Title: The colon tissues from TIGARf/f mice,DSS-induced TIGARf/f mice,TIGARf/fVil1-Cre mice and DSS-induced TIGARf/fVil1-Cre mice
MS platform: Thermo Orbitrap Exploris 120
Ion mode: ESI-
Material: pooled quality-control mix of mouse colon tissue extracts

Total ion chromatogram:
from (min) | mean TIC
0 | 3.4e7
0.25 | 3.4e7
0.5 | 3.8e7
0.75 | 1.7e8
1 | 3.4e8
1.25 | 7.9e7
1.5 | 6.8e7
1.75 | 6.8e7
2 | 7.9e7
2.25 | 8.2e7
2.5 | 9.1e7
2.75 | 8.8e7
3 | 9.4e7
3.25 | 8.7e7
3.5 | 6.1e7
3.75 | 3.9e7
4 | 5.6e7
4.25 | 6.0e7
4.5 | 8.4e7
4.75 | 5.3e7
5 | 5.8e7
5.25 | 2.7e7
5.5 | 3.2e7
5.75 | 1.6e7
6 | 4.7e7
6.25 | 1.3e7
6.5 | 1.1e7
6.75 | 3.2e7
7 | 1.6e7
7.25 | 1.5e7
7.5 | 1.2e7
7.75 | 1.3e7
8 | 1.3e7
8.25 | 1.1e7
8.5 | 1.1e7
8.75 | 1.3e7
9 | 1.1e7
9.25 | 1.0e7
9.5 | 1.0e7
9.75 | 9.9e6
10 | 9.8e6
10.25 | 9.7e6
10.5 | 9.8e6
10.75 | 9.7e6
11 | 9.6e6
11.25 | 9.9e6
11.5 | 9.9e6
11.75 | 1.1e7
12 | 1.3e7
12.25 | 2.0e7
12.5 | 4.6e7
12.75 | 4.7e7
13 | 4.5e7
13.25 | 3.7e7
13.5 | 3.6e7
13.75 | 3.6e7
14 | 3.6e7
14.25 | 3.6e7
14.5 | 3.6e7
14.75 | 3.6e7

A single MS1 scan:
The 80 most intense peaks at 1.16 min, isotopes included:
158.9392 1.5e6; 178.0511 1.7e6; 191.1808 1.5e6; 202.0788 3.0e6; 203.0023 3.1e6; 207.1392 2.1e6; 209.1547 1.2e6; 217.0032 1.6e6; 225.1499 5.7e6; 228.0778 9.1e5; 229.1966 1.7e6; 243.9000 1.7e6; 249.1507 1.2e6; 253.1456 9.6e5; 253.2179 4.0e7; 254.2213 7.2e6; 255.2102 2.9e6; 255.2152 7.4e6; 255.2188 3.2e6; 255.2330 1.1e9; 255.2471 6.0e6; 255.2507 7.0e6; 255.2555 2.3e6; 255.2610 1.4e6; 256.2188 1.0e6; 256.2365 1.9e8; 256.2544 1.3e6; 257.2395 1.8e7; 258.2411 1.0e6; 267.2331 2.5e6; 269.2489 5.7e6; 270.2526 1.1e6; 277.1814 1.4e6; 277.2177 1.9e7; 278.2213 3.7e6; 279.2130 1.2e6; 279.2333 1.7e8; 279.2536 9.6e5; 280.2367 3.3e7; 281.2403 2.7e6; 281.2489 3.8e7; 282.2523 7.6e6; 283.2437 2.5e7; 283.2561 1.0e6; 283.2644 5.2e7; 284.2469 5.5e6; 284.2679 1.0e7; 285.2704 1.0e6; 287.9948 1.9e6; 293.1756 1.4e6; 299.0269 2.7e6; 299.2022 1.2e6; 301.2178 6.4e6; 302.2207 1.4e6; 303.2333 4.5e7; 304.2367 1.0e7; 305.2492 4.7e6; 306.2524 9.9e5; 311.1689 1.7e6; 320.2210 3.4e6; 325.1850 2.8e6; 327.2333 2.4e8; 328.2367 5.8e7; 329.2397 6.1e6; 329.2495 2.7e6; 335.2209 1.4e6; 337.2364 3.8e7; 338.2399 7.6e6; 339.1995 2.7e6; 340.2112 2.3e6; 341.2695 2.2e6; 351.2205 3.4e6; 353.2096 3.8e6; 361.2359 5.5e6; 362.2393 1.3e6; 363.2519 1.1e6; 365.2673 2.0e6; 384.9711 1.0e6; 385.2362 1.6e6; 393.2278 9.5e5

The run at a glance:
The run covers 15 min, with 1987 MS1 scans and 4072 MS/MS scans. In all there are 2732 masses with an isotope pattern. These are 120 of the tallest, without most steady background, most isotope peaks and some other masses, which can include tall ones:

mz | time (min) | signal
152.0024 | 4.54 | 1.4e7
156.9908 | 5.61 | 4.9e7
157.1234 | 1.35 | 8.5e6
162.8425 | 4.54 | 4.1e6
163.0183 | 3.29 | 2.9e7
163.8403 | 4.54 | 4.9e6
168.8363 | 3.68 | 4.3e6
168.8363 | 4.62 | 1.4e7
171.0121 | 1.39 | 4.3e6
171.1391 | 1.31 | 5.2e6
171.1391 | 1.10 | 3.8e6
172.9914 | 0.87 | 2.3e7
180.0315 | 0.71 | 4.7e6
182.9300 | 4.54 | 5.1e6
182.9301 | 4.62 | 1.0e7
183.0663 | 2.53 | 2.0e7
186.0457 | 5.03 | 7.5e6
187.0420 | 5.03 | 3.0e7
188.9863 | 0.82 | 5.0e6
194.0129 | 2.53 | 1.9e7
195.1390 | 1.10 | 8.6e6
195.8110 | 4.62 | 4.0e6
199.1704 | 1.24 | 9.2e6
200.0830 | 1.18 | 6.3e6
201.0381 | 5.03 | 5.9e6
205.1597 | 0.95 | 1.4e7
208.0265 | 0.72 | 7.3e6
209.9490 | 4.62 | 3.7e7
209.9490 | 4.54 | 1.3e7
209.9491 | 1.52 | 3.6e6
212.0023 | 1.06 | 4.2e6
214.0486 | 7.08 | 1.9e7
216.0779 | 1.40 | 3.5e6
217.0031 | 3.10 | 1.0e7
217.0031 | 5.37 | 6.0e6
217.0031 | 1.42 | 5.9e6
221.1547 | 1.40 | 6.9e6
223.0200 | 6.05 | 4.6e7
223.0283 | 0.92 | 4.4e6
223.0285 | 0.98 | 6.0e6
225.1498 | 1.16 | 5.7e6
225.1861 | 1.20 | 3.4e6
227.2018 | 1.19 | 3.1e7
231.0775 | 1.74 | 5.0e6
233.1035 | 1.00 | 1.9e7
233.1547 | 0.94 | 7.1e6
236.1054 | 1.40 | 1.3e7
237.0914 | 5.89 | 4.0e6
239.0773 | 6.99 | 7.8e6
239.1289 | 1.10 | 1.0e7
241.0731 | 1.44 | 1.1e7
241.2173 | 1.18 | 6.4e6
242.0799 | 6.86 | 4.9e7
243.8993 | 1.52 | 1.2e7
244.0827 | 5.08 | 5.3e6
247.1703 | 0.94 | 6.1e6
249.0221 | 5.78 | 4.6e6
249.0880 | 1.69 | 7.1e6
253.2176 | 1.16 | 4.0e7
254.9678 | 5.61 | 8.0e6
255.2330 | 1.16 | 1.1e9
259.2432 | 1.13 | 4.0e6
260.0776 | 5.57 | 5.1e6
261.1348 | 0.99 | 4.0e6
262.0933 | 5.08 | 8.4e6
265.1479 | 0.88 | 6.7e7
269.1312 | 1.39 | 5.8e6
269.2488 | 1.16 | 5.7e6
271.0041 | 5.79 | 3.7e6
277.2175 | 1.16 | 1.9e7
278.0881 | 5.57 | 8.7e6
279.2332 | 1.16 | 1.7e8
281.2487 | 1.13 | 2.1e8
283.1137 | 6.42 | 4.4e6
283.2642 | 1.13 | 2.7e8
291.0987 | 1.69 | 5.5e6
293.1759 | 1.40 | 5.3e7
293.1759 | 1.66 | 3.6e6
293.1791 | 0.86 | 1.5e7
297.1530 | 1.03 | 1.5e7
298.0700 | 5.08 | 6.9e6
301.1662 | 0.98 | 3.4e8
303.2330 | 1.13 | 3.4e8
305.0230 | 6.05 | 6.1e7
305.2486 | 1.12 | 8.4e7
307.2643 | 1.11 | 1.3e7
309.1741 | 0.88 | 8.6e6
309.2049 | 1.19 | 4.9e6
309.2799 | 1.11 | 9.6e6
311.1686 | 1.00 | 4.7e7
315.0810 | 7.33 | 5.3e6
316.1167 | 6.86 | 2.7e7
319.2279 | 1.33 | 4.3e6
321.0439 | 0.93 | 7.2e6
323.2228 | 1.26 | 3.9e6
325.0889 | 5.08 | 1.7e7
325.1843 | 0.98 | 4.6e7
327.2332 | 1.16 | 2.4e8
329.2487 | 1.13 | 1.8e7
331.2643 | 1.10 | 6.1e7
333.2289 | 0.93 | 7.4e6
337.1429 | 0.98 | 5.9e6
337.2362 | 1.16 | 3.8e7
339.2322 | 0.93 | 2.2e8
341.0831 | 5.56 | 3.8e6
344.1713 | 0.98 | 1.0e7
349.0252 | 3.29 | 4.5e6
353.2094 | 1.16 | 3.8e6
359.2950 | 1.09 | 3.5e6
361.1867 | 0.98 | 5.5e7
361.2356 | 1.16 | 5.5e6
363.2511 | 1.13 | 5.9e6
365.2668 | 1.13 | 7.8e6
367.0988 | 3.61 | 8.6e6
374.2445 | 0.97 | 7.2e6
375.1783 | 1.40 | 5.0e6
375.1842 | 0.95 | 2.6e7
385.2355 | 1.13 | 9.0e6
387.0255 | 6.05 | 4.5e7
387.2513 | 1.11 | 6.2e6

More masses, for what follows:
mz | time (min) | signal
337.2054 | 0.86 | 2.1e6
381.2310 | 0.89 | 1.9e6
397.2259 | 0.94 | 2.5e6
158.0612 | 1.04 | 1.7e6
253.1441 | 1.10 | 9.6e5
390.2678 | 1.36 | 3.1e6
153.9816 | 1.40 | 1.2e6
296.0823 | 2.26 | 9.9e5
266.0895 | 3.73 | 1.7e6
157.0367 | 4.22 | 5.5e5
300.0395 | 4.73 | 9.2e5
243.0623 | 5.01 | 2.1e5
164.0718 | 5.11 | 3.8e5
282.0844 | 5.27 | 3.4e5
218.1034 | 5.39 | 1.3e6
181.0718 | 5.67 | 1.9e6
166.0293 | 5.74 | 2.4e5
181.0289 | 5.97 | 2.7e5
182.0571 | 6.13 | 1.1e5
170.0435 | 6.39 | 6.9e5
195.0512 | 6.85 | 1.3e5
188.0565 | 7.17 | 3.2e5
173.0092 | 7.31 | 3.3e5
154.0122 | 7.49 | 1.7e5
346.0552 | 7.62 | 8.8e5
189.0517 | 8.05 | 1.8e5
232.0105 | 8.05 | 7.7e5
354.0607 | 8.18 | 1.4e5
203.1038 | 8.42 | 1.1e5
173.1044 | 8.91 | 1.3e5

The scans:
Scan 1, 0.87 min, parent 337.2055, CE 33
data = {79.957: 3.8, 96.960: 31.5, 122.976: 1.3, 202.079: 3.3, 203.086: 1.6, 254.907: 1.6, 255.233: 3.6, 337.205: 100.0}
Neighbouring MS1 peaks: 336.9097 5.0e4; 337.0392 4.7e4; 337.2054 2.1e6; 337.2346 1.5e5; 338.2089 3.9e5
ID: [M-H]- of C16H34O5S; probably 2-tetradecoxyethyl hydrogen sulfate, CCCCCCCCCCCCCCOCCOS(=O)(=O)O or a near isomer. (p = 0.78). Likely class: Organic sulfuric acids and derivatives.
Peak assignments:
337.205: precursor
255.233: C16H31O2- loss of H2O3S
122.976: C2H3O4S-
96.960: HO4S-

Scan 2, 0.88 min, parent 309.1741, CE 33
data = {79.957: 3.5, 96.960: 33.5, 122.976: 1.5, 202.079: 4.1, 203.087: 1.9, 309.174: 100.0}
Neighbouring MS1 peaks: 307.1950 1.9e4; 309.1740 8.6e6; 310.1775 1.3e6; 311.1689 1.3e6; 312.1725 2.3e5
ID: [M-H]- of C14H30O5S; probably C12-ae1s (tentative), CCCCCCCCCCCCOCCOS(=O)(=O)O or a near isomer. (p = 0.81). Likely class: Organic sulfuric acids and derivatives.
Peak assignments:
309.174: precursor
122.976: C2H3O4S-
96.960: HO4S-

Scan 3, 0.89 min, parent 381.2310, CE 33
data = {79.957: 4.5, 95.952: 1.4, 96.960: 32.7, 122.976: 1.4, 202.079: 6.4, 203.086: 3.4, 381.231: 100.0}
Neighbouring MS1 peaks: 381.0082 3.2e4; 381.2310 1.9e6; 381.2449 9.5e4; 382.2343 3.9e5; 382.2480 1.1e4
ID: Tentatively 2-(2-tetradecoxyethoxy)ethyl hydrogen sulfate, CCCCCCCCCCCCCCOCCOCCOS(=O)(=O)O or a related isomer (C18H38O6S, [M-H]-). (p = 0.57). Likely class: Organic sulfuric acids and derivatives.
Peak assignments:
381.231: precursor
122.976: C2H3O4S-
96.960: HO4S-

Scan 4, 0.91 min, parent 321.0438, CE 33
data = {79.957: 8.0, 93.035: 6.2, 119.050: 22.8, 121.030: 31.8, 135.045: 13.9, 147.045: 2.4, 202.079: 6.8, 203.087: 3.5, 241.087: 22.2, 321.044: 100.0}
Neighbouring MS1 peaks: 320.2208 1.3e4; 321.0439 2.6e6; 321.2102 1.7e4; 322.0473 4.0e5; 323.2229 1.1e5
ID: Tentatively O=S(=O)(O)Oc1ccc(C2COc3cc(O)ccc3C2)cc1 or a related isomer (C15H14O6S, [M-H]-). (p = 0.52).
Ranked candidates for C15H14O6S [M-H]-:
O=S(=O)(O)Oc1ccc(C2COc3cc(O)ccc3C2)cc1 (0.29)
O=S(=O)(O)Oc1ccc(C2CCc3ccc(O)cc3O2)cc1 (in silico) (0.03)
something else (0.68)
Peak assignments:
321.044: precursor
241.087: C15H13O3- loss of SO3
147.045: C9H7O2-
135.045: C8H7O2-
121.030: C7H5O2-
119.050: C8H7O-
93.035: C6H5O-

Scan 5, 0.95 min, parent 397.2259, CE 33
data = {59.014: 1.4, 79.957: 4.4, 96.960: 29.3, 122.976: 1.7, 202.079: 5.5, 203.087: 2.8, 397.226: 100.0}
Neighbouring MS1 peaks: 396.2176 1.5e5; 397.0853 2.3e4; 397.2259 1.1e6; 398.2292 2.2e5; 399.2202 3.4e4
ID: Tentatively 2-[2-(2-dodecoxyethoxy)ethoxy]ethyl hydrogen sulfate, CCCCCCCCCCCCOCCOCCOCCOS(=O)(=O)O or a related isomer (C18H38O7S, [M-H]-). (p = 0.59).
Peak assignments:
397.226: precursor
122.976: C2H3O4S-
96.960: HO4S-
59.014: C2H3O2-

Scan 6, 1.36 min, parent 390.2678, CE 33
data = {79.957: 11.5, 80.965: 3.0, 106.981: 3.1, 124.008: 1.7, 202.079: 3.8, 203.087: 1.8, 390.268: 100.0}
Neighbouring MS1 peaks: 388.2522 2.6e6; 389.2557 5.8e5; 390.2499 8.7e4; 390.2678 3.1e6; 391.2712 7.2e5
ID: Tentatively Tau-C18:0, CCCCCCCCCCCCCCCCCC(=O)NCCS(=O)(=O)O or a related isomer (C20H41NO4S, [M-H]-). (p = 0.58).
Peak assignments:
390.268: precursor
124.008: C2H6NO3S-
106.981: C2H3O3S-
80.965: HO3S-

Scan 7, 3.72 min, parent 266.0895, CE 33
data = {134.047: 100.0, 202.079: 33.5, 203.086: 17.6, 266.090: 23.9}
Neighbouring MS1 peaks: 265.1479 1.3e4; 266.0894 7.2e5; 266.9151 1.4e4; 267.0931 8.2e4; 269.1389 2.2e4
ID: Tentatively Adenosine, Nc1ncnc2c1ncn2C1OC(CO)C(O)C1O (C10H13N5O4, [M-H]-). (p = 0.52).
Ranked candidates for C10H13N5O4 [M-H]-:
Adenosine, Nc1ncnc2c1ncn2C1OC(CO)C(O)C1O (0.52)
something else (0.48)
Peak assignments:
266.090: precursor
134.047: C5H4N5-

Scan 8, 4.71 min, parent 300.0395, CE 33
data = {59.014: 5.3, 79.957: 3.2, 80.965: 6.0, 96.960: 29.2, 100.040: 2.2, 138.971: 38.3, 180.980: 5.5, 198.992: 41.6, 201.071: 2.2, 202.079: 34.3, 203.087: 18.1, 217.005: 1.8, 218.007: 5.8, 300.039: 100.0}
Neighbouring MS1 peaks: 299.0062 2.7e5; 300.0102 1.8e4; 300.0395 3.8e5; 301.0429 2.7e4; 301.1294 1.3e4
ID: Tentatively N-Acetylglucosamine 6-sulfate, CC(=O)NC1C(O)OC(COS(=O)(=O)O)C(O)C1O (C8H15NO9S, [M-H]-). (p = 0.68). Likely class: Organooxygen compounds.
Ranked candidates for C8H15NO9S [M-H]-:
N-Acetylglucosamine 6-sulfate, CC(=O)NC1C(O)OC(COS(=O)(=O)O)C(O)C1O (0.68)
N-Acetylgalactosamine 6-sulfate, CC(=O)NC(C=O)C(O)C(O)C(O)COS(=O)(=O)O (0.03)
something else (0.29)
Peak assignments:
300.039: precursor
218.007: C7H6O8-•
198.992: C4H7O7S-
180.980: C4H5O6S-
138.971: C2H3O5S-
100.040: C4H6NO2-
96.960: HO4S-
80.965: HO3S-
59.014: C2H3O2-

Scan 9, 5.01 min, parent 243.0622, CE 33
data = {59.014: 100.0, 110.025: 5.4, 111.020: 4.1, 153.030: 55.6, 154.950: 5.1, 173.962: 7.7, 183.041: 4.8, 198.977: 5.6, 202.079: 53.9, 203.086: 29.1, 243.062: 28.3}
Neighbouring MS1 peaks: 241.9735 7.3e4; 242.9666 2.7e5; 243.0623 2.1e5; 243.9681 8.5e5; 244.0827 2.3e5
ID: Tentatively Pseudouridine, O=c1[nH]cc(C2OC(CO)C(O)C2O)c(=O)[nH]1 or a related isomer (C9H12N2O6, [M-H]-). (p = 0.50) The spectrum may be mixed.
Ranked candidates for C9H12N2O6 [M-H]-:
Pseudouridine, O=c1[nH]cc(C2OC(CO)C(O)C2O)c(=O)[nH]1 (0.49)
O=C1C=NC(C2OC(CO)C(O)C2O)C(=O)N1 (0.10)
5-(3,4,5-trihydroxyoxan-2-yl)-1H-pyrimidine-2,4-dione, O=c1[nH]cc(C2OCC(O)C(O)C2O)c(=O)[nH]1 (0.04)
O=c1[nH]cc(C2(O)CC(O)C(CO)O2)c(=O)[nH]1 (0.03)
O=[N+]([O-])c1c[nH]cc1C1OC(CO)C(O)C1O (0.03)
something else (0.31)
Peak assignments:
243.062: precursor
183.041: C7H7N2O4- loss of C2H4O2
153.030: C6H5N2O3- loss of C3H6O3
111.020: C4H3N2O2-
110.025: C5H4NO2-
59.014: C2H3O2-

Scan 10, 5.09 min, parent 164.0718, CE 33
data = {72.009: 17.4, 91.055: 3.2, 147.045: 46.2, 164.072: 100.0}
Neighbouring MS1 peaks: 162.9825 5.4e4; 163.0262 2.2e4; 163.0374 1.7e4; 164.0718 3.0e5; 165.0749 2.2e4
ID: C9H11NO2, seen as [M-H]-; assigned to Phenylalanine, NC(Cc1ccccc1)C(=O)O. (p = 0.97). Likely class: Carboxylic acids and derivatives.
Ranked candidates for C9H11NO2 [M-H]-:
Phenylalanine, NC(Cc1ccccc1)C(=O)O (0.97)
something else (0.03)
Peak assignments:
164.072: precursor
147.045: C9H7O2- loss of NH3
91.055: C7H7- (*Cc1ccccc1)
72.009: C2H2NO2- loss of C7H8

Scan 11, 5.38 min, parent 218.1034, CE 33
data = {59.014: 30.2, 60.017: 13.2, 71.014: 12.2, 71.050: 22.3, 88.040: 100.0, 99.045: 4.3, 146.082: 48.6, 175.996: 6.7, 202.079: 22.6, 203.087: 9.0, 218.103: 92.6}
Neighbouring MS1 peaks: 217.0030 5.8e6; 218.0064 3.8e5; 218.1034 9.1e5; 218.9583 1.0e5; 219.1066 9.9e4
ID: Tentative: pantothenic acid (C9H17NO5, [M-H]-), O=C(NCCC(=O)O)C(O)C(C)(C)CO, or a close isomer. Class: Organic oxygen compounds / Organooxygen compounds.
Peak assignments:
218.103: precursor
146.082: C6H12NO3- loss of C3H4O2
99.045: C5H7O2-
88.040: C3H6NO2-
71.050: C4H7O-
71.014: C3H3O2-
59.014: C2H3O2-

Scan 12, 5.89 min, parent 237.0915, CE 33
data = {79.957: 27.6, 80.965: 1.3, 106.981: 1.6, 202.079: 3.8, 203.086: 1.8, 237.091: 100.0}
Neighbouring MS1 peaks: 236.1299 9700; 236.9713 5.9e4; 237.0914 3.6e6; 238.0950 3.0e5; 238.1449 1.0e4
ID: Neutral formula C8H18N2O4S ([M-H]-); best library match 4-(2-Hydroxyethyl)-1-piperazineethanesulfonic acid, SMILES O=S(=O)(O)CCN1CCN(CCO)CC1. (Organoheterocyclic compounds / Diazinanes).
Peak assignments:
237.091: precursor
106.981: C2H3O3S-
80.965: HO3S-

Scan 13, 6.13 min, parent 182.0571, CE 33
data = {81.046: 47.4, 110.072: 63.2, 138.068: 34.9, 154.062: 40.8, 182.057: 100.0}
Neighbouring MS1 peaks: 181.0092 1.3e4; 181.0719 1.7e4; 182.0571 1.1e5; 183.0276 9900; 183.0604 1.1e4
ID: [M-H]- of C7H9N3O3, probably 2-formamido-3-(1H-imidazol-5-yl)propanoic acid, O=CNC(Cc1cnc[nH]1)C(=O)O. (p = 0.72). Likely class: Carboxylic acids and derivatives.
Ranked candidates for C7H9N3O3 [M-H]-:
2-formamido-3-(1H-imidazol-5-yl)propanoic acid, O=CNC(Cc1cnc[nH]1)C(=O)O (0.72)
something else (0.28)
Peak assignments:
182.057: precursor
154.062: C6H8N3O2- loss of CO
138.068: C6H8N3O- loss of CO2
110.072: C5H8N3- loss of C2O3
81.046: C4H5N2- (*Cc1cnc[nH]1)

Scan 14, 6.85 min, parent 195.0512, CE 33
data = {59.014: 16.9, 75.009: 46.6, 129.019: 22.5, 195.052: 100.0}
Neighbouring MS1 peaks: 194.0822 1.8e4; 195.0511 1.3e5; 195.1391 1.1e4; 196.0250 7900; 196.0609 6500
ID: Gluconic acid, O=C(O)C(O)C(O)C(O)C(O)CO or a close isomer (C6H12O7, [M-H]-). (p = 0.99).
Peak assignments:
195.052: precursor
129.019: C5H5O4-
75.009: C2H3O3-
59.014: C2H3O2-

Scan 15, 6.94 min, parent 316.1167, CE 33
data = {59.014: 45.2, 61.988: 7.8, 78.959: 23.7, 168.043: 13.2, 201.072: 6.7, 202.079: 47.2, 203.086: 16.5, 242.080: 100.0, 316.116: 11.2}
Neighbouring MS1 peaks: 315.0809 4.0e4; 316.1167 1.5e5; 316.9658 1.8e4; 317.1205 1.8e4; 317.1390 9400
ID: C8H20NO6P, seen as [M+CH3COO]-; assigned to Glycero-3-phosphocholine, C[N+](C)(C)CCOP(=O)([O-])OCC(O)CO. (p = 0.94). Likely class: Glycerophospholipids.
Ranked candidates for C8H20NO6P [M+CH3COO]-:
Glycero-3-phosphocholine, C[N+](C)(C)CCOP(=O)([O-])OCC(O)CO (0.94)
something else (0.06)
Peak assignments:
316.116: precursor
242.080: C7H17NO6P- (*[N+](C)(C)CCOP(=O)([O-])OCC(O)CO)
168.043: C4H11NO4P-
78.959: O3P- metaphosphate
59.014: C2H3O2-

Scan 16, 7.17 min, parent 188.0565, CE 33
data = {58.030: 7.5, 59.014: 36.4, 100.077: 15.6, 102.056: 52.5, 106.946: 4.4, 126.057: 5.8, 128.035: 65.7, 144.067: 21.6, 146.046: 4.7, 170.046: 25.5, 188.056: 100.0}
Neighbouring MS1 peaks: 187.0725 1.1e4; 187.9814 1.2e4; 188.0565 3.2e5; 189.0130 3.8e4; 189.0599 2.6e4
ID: Neutral formula C7H11NO5 ([M-H]-); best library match N-acetyl-dl-glutamic acid, SMILES CC(=O)NC(CCC(=O)O)C(=O)O. (Organic acids and derivatives > Carboxylic acids and derivatives).
Peak assignments:
188.056: precursor
170.046: C7H8NO4- loss of H2O
146.046: C5H8NO4- loss of C2H2O
144.067: C6H10NO3- loss of CO2
128.035: C5H6NO3- (*CC(NC(C)=O)C(=O)O)
126.057: C6H8NO2- loss of CH2O3
102.056: C4H8NO2- loss of C3H2O3
100.077: C5H10NO- loss of C2O4
59.014: C2H3O2- acetate or sugar cross-ring ion
58.030: C2H4NO-

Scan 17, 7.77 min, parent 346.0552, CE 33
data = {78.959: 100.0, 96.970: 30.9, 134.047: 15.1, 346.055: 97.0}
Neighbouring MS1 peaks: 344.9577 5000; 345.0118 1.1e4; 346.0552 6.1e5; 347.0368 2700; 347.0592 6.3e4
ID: Level 2: adenosine 5'-monophosphate | C10H14N5O7P | [M-H]- | Nc1ncnc2c1ncn2C1OC(COP(=O)(O)O)C(O)C1O Could also be 3'-AMP (Nc1ncnc2c1ncn2C1OC(CO)C(OP(=O)(O)O)C1O).
Peak assignments:
346.055: precursor
134.047: C5H4N5-
96.970: H2O4P-
78.959: O3P-

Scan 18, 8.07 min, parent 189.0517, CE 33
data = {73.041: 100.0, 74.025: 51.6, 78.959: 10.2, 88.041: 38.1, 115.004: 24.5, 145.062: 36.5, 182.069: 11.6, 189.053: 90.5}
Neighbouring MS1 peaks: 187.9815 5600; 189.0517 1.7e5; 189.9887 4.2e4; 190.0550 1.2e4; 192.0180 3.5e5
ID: [M-H]- of C6H10N2O5; probably Glycyl-dl-aspartic acid, NCC(=O)NC(CC(=O)O)C(=O)O or a near isomer. (p = 0.74). Likely class: Carboxylic acids and derivatives.
Peak assignments:
189.053: precursor
145.062: C5H9N2O3- loss of CO2
115.004: C4H3O4- loss of C2H6N2O
88.041: C3H6NO2-
74.025: C2H4NO2-
73.041: C2H5N2O-

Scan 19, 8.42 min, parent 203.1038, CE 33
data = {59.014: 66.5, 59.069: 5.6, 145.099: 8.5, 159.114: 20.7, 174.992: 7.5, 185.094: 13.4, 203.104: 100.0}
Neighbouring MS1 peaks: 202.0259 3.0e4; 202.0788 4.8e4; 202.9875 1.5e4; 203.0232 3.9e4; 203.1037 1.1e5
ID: Tentatively CML - carboxymethyl lysine, NC(CCCCNCC(=O)O)C(=O)O or a related isomer (C8H16N2O4, [M-H]-). (p = 0.50). Likely class: Carboxylic acids and derivatives.
Ranked candidates for C8H16N2O4 [M-H]-:
CML - carboxymethyl lysine, NC(CCCCNCC(=O)O)C(=O)O (0.17)
2-[4-(carboxymethylamino)butylamino]acetic acid, O=C(O)CNCCCCNCC(=O)O (0.04)
2-(4-aminobutylamino)butanedioic acid, NCCCCNC(CC(=O)O)C(=O)O (0.04)
something else (0.75)
Peak assignments:
185.094: C8H13N2O3- loss of H2O
159.114: C7H15N2O2- loss of CO2
145.099: C6H13N2O2- loss of C2H2O2
59.014: C2H3O2-

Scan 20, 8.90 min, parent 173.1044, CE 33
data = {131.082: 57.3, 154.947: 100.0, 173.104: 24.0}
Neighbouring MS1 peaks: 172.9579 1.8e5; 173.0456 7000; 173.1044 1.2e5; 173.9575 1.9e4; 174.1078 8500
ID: [M-H]- of C6H14N4O2, probably Arginine, NC(N)=NCCCC(N)C(=O)O. The spectrum may be mixed.

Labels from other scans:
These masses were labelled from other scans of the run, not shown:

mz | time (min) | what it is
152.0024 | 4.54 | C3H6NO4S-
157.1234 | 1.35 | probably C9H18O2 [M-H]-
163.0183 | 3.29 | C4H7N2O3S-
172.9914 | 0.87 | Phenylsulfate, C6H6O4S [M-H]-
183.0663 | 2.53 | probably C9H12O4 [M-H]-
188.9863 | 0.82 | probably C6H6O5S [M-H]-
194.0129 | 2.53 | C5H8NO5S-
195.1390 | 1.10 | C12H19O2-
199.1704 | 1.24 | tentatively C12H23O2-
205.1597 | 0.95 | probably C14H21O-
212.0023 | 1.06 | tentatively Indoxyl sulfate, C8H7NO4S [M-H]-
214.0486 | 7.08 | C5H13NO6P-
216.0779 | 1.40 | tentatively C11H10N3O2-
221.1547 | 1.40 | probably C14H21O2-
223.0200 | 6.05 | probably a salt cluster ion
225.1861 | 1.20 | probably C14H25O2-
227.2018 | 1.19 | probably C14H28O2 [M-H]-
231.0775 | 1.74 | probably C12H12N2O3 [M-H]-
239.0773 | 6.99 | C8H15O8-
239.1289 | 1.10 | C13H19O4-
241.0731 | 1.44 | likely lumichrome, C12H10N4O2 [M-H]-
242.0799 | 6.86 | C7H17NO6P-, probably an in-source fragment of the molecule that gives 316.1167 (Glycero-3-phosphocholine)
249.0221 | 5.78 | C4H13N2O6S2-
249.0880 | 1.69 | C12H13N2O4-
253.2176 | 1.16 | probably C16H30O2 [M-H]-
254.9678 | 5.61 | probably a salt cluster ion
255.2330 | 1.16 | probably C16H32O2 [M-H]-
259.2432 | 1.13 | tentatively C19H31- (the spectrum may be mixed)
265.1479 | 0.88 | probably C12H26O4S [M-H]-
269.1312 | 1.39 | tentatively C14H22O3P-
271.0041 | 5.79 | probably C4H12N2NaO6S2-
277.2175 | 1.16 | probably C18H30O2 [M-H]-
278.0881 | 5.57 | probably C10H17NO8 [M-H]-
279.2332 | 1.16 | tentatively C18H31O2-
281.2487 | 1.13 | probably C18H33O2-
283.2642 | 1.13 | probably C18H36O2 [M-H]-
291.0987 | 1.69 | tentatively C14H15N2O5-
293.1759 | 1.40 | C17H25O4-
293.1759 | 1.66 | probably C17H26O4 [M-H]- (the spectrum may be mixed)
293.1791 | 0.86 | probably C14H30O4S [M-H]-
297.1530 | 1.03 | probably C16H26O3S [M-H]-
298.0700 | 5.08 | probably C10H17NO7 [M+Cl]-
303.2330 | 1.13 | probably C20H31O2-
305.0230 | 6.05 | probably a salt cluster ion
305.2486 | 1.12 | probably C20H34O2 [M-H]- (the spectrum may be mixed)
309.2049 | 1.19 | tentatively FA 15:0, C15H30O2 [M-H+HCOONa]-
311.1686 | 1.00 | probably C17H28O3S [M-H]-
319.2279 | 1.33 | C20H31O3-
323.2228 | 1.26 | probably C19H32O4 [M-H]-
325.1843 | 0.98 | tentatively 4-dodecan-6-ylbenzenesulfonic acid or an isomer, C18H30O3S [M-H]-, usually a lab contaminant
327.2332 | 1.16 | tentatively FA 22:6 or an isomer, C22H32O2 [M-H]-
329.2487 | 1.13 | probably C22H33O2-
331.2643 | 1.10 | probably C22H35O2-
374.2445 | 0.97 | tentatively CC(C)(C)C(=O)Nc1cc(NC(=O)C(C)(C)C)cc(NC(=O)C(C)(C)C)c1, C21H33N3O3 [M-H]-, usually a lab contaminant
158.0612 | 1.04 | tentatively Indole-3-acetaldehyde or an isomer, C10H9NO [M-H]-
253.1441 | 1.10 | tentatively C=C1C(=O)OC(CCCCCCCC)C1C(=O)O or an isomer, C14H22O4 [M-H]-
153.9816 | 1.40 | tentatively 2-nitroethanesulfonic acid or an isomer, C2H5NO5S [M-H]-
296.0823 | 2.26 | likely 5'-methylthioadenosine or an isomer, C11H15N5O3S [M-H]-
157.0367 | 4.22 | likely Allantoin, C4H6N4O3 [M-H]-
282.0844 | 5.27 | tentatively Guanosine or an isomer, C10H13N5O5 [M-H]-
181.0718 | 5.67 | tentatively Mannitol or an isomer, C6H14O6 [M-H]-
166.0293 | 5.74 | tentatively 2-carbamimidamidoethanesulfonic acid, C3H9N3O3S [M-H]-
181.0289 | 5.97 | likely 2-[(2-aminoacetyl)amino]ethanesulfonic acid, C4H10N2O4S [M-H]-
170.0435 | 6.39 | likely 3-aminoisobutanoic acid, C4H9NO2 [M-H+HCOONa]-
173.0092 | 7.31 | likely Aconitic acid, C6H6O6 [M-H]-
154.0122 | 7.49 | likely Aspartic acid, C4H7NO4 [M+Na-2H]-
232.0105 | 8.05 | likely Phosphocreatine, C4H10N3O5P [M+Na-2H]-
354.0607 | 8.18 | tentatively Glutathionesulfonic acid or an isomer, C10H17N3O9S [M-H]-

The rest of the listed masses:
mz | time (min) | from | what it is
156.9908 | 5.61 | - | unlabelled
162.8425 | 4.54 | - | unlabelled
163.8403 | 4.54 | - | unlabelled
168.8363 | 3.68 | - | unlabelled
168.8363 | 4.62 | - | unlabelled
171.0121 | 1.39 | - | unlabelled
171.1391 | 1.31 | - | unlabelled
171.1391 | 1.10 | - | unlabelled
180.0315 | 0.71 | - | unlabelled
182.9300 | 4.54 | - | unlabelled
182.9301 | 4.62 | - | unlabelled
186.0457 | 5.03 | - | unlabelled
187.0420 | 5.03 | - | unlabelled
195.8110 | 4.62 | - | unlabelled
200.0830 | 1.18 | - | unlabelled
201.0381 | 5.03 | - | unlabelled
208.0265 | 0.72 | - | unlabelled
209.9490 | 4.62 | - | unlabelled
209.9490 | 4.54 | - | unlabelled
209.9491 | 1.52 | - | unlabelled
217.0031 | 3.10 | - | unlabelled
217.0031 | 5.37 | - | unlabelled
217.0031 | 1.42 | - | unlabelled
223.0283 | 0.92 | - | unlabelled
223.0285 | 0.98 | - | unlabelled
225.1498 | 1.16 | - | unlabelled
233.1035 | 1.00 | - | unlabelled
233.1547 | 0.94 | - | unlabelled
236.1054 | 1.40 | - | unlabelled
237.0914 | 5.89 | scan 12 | putatively 4-(2-Hydroxyethyl)-1-piperazineethanesulfonic acid, C8H18N2O4S [M-H]-, usually a lab contaminant
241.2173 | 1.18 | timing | probably [M-H]- of the molecule that gives 309.2049 (tentatively FA 15:0)
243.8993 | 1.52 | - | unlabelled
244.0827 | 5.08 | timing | probably [M-H-H2O]- of the molecule that gives 298.0700 (C10H17NO7)
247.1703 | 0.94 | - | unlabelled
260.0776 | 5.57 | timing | probably [M-H-H2O]- of the molecule that gives 278.0881 (C10H17NO8)
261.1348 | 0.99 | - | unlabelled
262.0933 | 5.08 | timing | probably [M-H]- of the molecule that gives 298.0700 (C10H17NO7)
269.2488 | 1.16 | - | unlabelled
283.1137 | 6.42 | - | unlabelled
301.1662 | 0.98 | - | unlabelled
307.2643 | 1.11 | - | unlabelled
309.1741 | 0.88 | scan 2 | likely C12-ae1s (tentative) or an isomer, C14H30O5S [M-H]-, usually a lab contaminant
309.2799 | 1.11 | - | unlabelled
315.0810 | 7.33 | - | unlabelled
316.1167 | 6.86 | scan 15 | Glycero-3-phosphocholine, C8H20NO6P [M+CH3COO]-
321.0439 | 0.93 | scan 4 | tentatively O=S(=O)(O)Oc1ccc(C2COc3cc(O)ccc3C2)cc1 or an isomer, C15H14O6S [M-H]-
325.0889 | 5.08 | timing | probably [M+NO3]- of the molecule that gives 298.0700 (C10H17NO7)
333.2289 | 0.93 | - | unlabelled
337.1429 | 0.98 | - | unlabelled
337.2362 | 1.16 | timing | probably [M-H+CH3COONa]- of the molecule that gives 255.2330 (C16H32O2)
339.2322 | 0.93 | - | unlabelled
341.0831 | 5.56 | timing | probably [M+NO3]- of the molecule that gives 278.0881 (C10H17NO8)
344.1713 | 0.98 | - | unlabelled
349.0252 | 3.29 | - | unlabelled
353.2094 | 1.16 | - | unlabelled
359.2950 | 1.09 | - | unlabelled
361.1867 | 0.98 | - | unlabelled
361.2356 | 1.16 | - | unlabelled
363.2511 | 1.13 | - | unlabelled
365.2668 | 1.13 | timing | probably [M-H+CH3COONa]- of the molecule that gives 283.2642 (C18H36O2)
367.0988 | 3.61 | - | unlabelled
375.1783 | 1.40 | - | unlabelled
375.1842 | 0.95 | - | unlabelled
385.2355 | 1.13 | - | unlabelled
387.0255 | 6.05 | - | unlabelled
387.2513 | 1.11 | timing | probably [M-H+CH3COONa]- of the molecule that gives 305.2486 (C20H34O2)
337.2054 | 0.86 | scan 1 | likely 2-tetradecoxyethyl hydrogen sulfate or an isomer, C16H34O5S [M-H]-, usually a lab contaminant
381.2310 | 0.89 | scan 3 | tentatively 2-(2-tetradecoxyethoxy)ethyl hydrogen sulfate or an isomer, C18H38O6S [M-H]-, usually a lab contaminant
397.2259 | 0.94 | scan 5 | tentatively 2-[2-(2-dodecoxyethoxy)ethoxy]ethyl hydrogen sulfate or an isomer, C18H38O7S [M-H]-, usually a lab contaminant
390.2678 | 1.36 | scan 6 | tentatively Tau-C18:0 or an isomer, C20H41NO4S [M-H]-
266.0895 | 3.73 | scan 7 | tentatively Adenosine, C10H13N5O4 [M-H]-
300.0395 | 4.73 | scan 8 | tentatively N-Acetylglucosamine 6-sulfate, C8H15NO9S [M-H]-
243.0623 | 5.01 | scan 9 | tentatively Pseudouridine or an isomer, C9H12N2O6 [M-H]- (the spectrum may be mixed)
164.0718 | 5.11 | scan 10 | Phenylalanine, C9H11NO2 [M-H]-
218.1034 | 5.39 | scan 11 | tentatively pantothenic acid or an isomer, C9H17NO5 [M-H]-
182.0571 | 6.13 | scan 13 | likely 2-formamido-3-(1H-imidazol-5-yl)propanoic acid, C7H9N3O3 [M-H]-
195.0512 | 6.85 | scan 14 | Gluconic acid or an isomer, C6H12O7 [M-H]-
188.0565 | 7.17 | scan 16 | putatively N-acetyl-dl-glutamic acid, C7H11NO5 [M-H]-
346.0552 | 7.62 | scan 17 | putatively adenosine 5'-monophosphate or an isomer, C10H14N5O7P [M-H]-
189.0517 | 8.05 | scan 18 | likely Glycyl-dl-aspartic acid or an isomer, C6H10N2O5 [M-H]-
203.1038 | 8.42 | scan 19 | tentatively CML - carboxymethyl lysine or an isomer, C8H16N2O4 [M-H]-
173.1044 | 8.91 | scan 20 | likely Arginine, C6H14N4O2 [M-H]- (the spectrum may be mixed)

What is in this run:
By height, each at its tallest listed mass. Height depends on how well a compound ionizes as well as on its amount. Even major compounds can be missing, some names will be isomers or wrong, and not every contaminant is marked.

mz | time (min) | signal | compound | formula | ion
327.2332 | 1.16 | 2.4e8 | tentatively FA 22:6 or an isomer | C22H32O2 | [M-H]-
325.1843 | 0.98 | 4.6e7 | tentatively 4-dodecan-6-ylbenzenesulfonic acid or an isomer, usually a lab contaminant | C18H30O3S | [M-H]-
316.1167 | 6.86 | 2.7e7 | Glycero-3-phosphocholine | C8H20NO6P | [M+CH3COO]-
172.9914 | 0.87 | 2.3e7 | Phenylsulfate | C6H6O4S | [M-H]-
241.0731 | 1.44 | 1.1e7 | likely lumichrome | C12H10N4O2 | [M-H]-
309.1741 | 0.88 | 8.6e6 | likely C12-ae1s (tentative) or an isomer, usually a lab contaminant | C14H30O5S | [M-H]-
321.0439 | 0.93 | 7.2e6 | tentatively O=S(=O)(O)Oc1ccc(C2COc3cc(O)ccc3C2)cc1 or an isomer | C15H14O6S | [M-H]-
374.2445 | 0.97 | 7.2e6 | tentatively CC(C)(C)C(=O)Nc1cc(NC(=O)C(C)(C)C)cc(NC(=O)C(C)(C)C)c1, usually a lab contaminant | C21H33N3O3 | [M-H]-
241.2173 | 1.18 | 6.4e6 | tentatively FA 15:0 | C15H30O2 | probably [M-H]-
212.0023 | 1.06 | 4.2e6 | tentatively Indoxyl sulfate | C8H7NO4S | [M-H]-
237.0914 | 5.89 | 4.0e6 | putatively 4-(2-Hydroxyethyl)-1-piperazineethanesulfonic acid, usually a lab contaminant | C8H18N2O4S | [M-H]-
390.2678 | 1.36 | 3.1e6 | tentatively Tau-C18:0 or an isomer | C20H41NO4S | [M-H]-
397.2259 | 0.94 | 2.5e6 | tentatively 2-[2-(2-dodecoxyethoxy)ethoxy]ethyl hydrogen sulfate or an isomer, usually a lab contaminant | C18H38O7S | [M-H]-
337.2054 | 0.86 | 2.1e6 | likely 2-tetradecoxyethyl hydrogen sulfate or an isomer, usually a lab contaminant | C16H34O5S | [M-H]-
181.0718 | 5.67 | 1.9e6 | tentatively Mannitol or an isomer | C6H14O6 | [M-H]-
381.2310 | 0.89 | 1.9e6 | tentatively 2-(2-tetradecoxyethoxy)ethyl hydrogen sulfate or an isomer, usually a lab contaminant | C18H38O6S | [M-H]-
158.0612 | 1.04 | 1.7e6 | tentatively Indole-3-acetaldehyde or an isomer | C10H9NO | [M-H]-
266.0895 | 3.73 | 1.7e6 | tentatively Adenosine | C10H13N5O4 | [M-H]-
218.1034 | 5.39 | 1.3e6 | tentatively pantothenic acid or an isomer | C9H17NO5 | [M-H]-
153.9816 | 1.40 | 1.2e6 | tentatively 2-nitroethanesulfonic acid or an isomer | C2H5NO5S | [M-H]-
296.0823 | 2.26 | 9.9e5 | likely 5'-methylthioadenosine or an isomer | C11H15N5O3S | [M-H]-
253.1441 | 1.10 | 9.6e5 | tentatively C=C1C(=O)OC(CCCCCCCC)C1C(=O)O or an isomer | C14H22O4 | [M-H]-
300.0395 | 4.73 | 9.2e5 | tentatively N-Acetylglucosamine 6-sulfate | C8H15NO9S | [M-H]-
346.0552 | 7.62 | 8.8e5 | putatively adenosine 5'-monophosphate or an isomer | C10H14N5O7P | [M-H]-
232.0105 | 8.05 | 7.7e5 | likely Phosphocreatine | C4H10N3O5P | [M+Na-2H]-
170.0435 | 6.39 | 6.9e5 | likely 3-aminoisobutanoic acid | C4H9NO2 | [M-H+HCOONa]-
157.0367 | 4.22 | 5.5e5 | likely Allantoin | C4H6N4O3 | [M-H]-
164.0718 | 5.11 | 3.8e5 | Phenylalanine | C9H11NO2 | [M-H]-
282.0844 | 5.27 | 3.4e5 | tentatively Guanosine or an isomer | C10H13N5O5 | [M-H]-
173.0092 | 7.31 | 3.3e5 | likely Aconitic acid | C6H6O6 | [M-H]-
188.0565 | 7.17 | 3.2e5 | putatively N-acetyl-dl-glutamic acid | C7H11NO5 | [M-H]-
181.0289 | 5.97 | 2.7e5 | likely 2-[(2-aminoacetyl)amino]ethanesulfonic acid | C4H10N2O4S | [M-H]-
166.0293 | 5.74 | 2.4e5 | tentatively 2-carbamimidamidoethanesulfonic acid | C3H9N3O3S | [M-H]-
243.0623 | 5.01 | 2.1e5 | tentatively Pseudouridine or an isomer (the spectrum may be mixed) | C9H12N2O6 | [M-H]-
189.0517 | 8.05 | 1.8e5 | likely Glycyl-dl-aspartic acid or an isomer | C6H10N2O5 | [M-H]-
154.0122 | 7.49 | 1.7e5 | likely Aspartic acid | C4H7NO4 | [M+Na-2H]-
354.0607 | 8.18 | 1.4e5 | tentatively Glutathionesulfonic acid or an isomer | C10H17N3O9S | [M-H]-
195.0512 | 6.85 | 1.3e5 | Gluconic acid or an isomer | C6H12O7 | [M-H]-
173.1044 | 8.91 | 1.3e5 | likely Arginine (the spectrum may be mixed) | C6H14N4O2 | [M-H]-
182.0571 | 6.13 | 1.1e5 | likely 2-formamido-3-(1H-imidazol-5-yl)propanoic acid | C7H9N3O3 | [M-H]-
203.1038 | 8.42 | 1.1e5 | tentatively CML - carboxymethyl lysine or an isomer | C8H16N2O4 | [M-H]-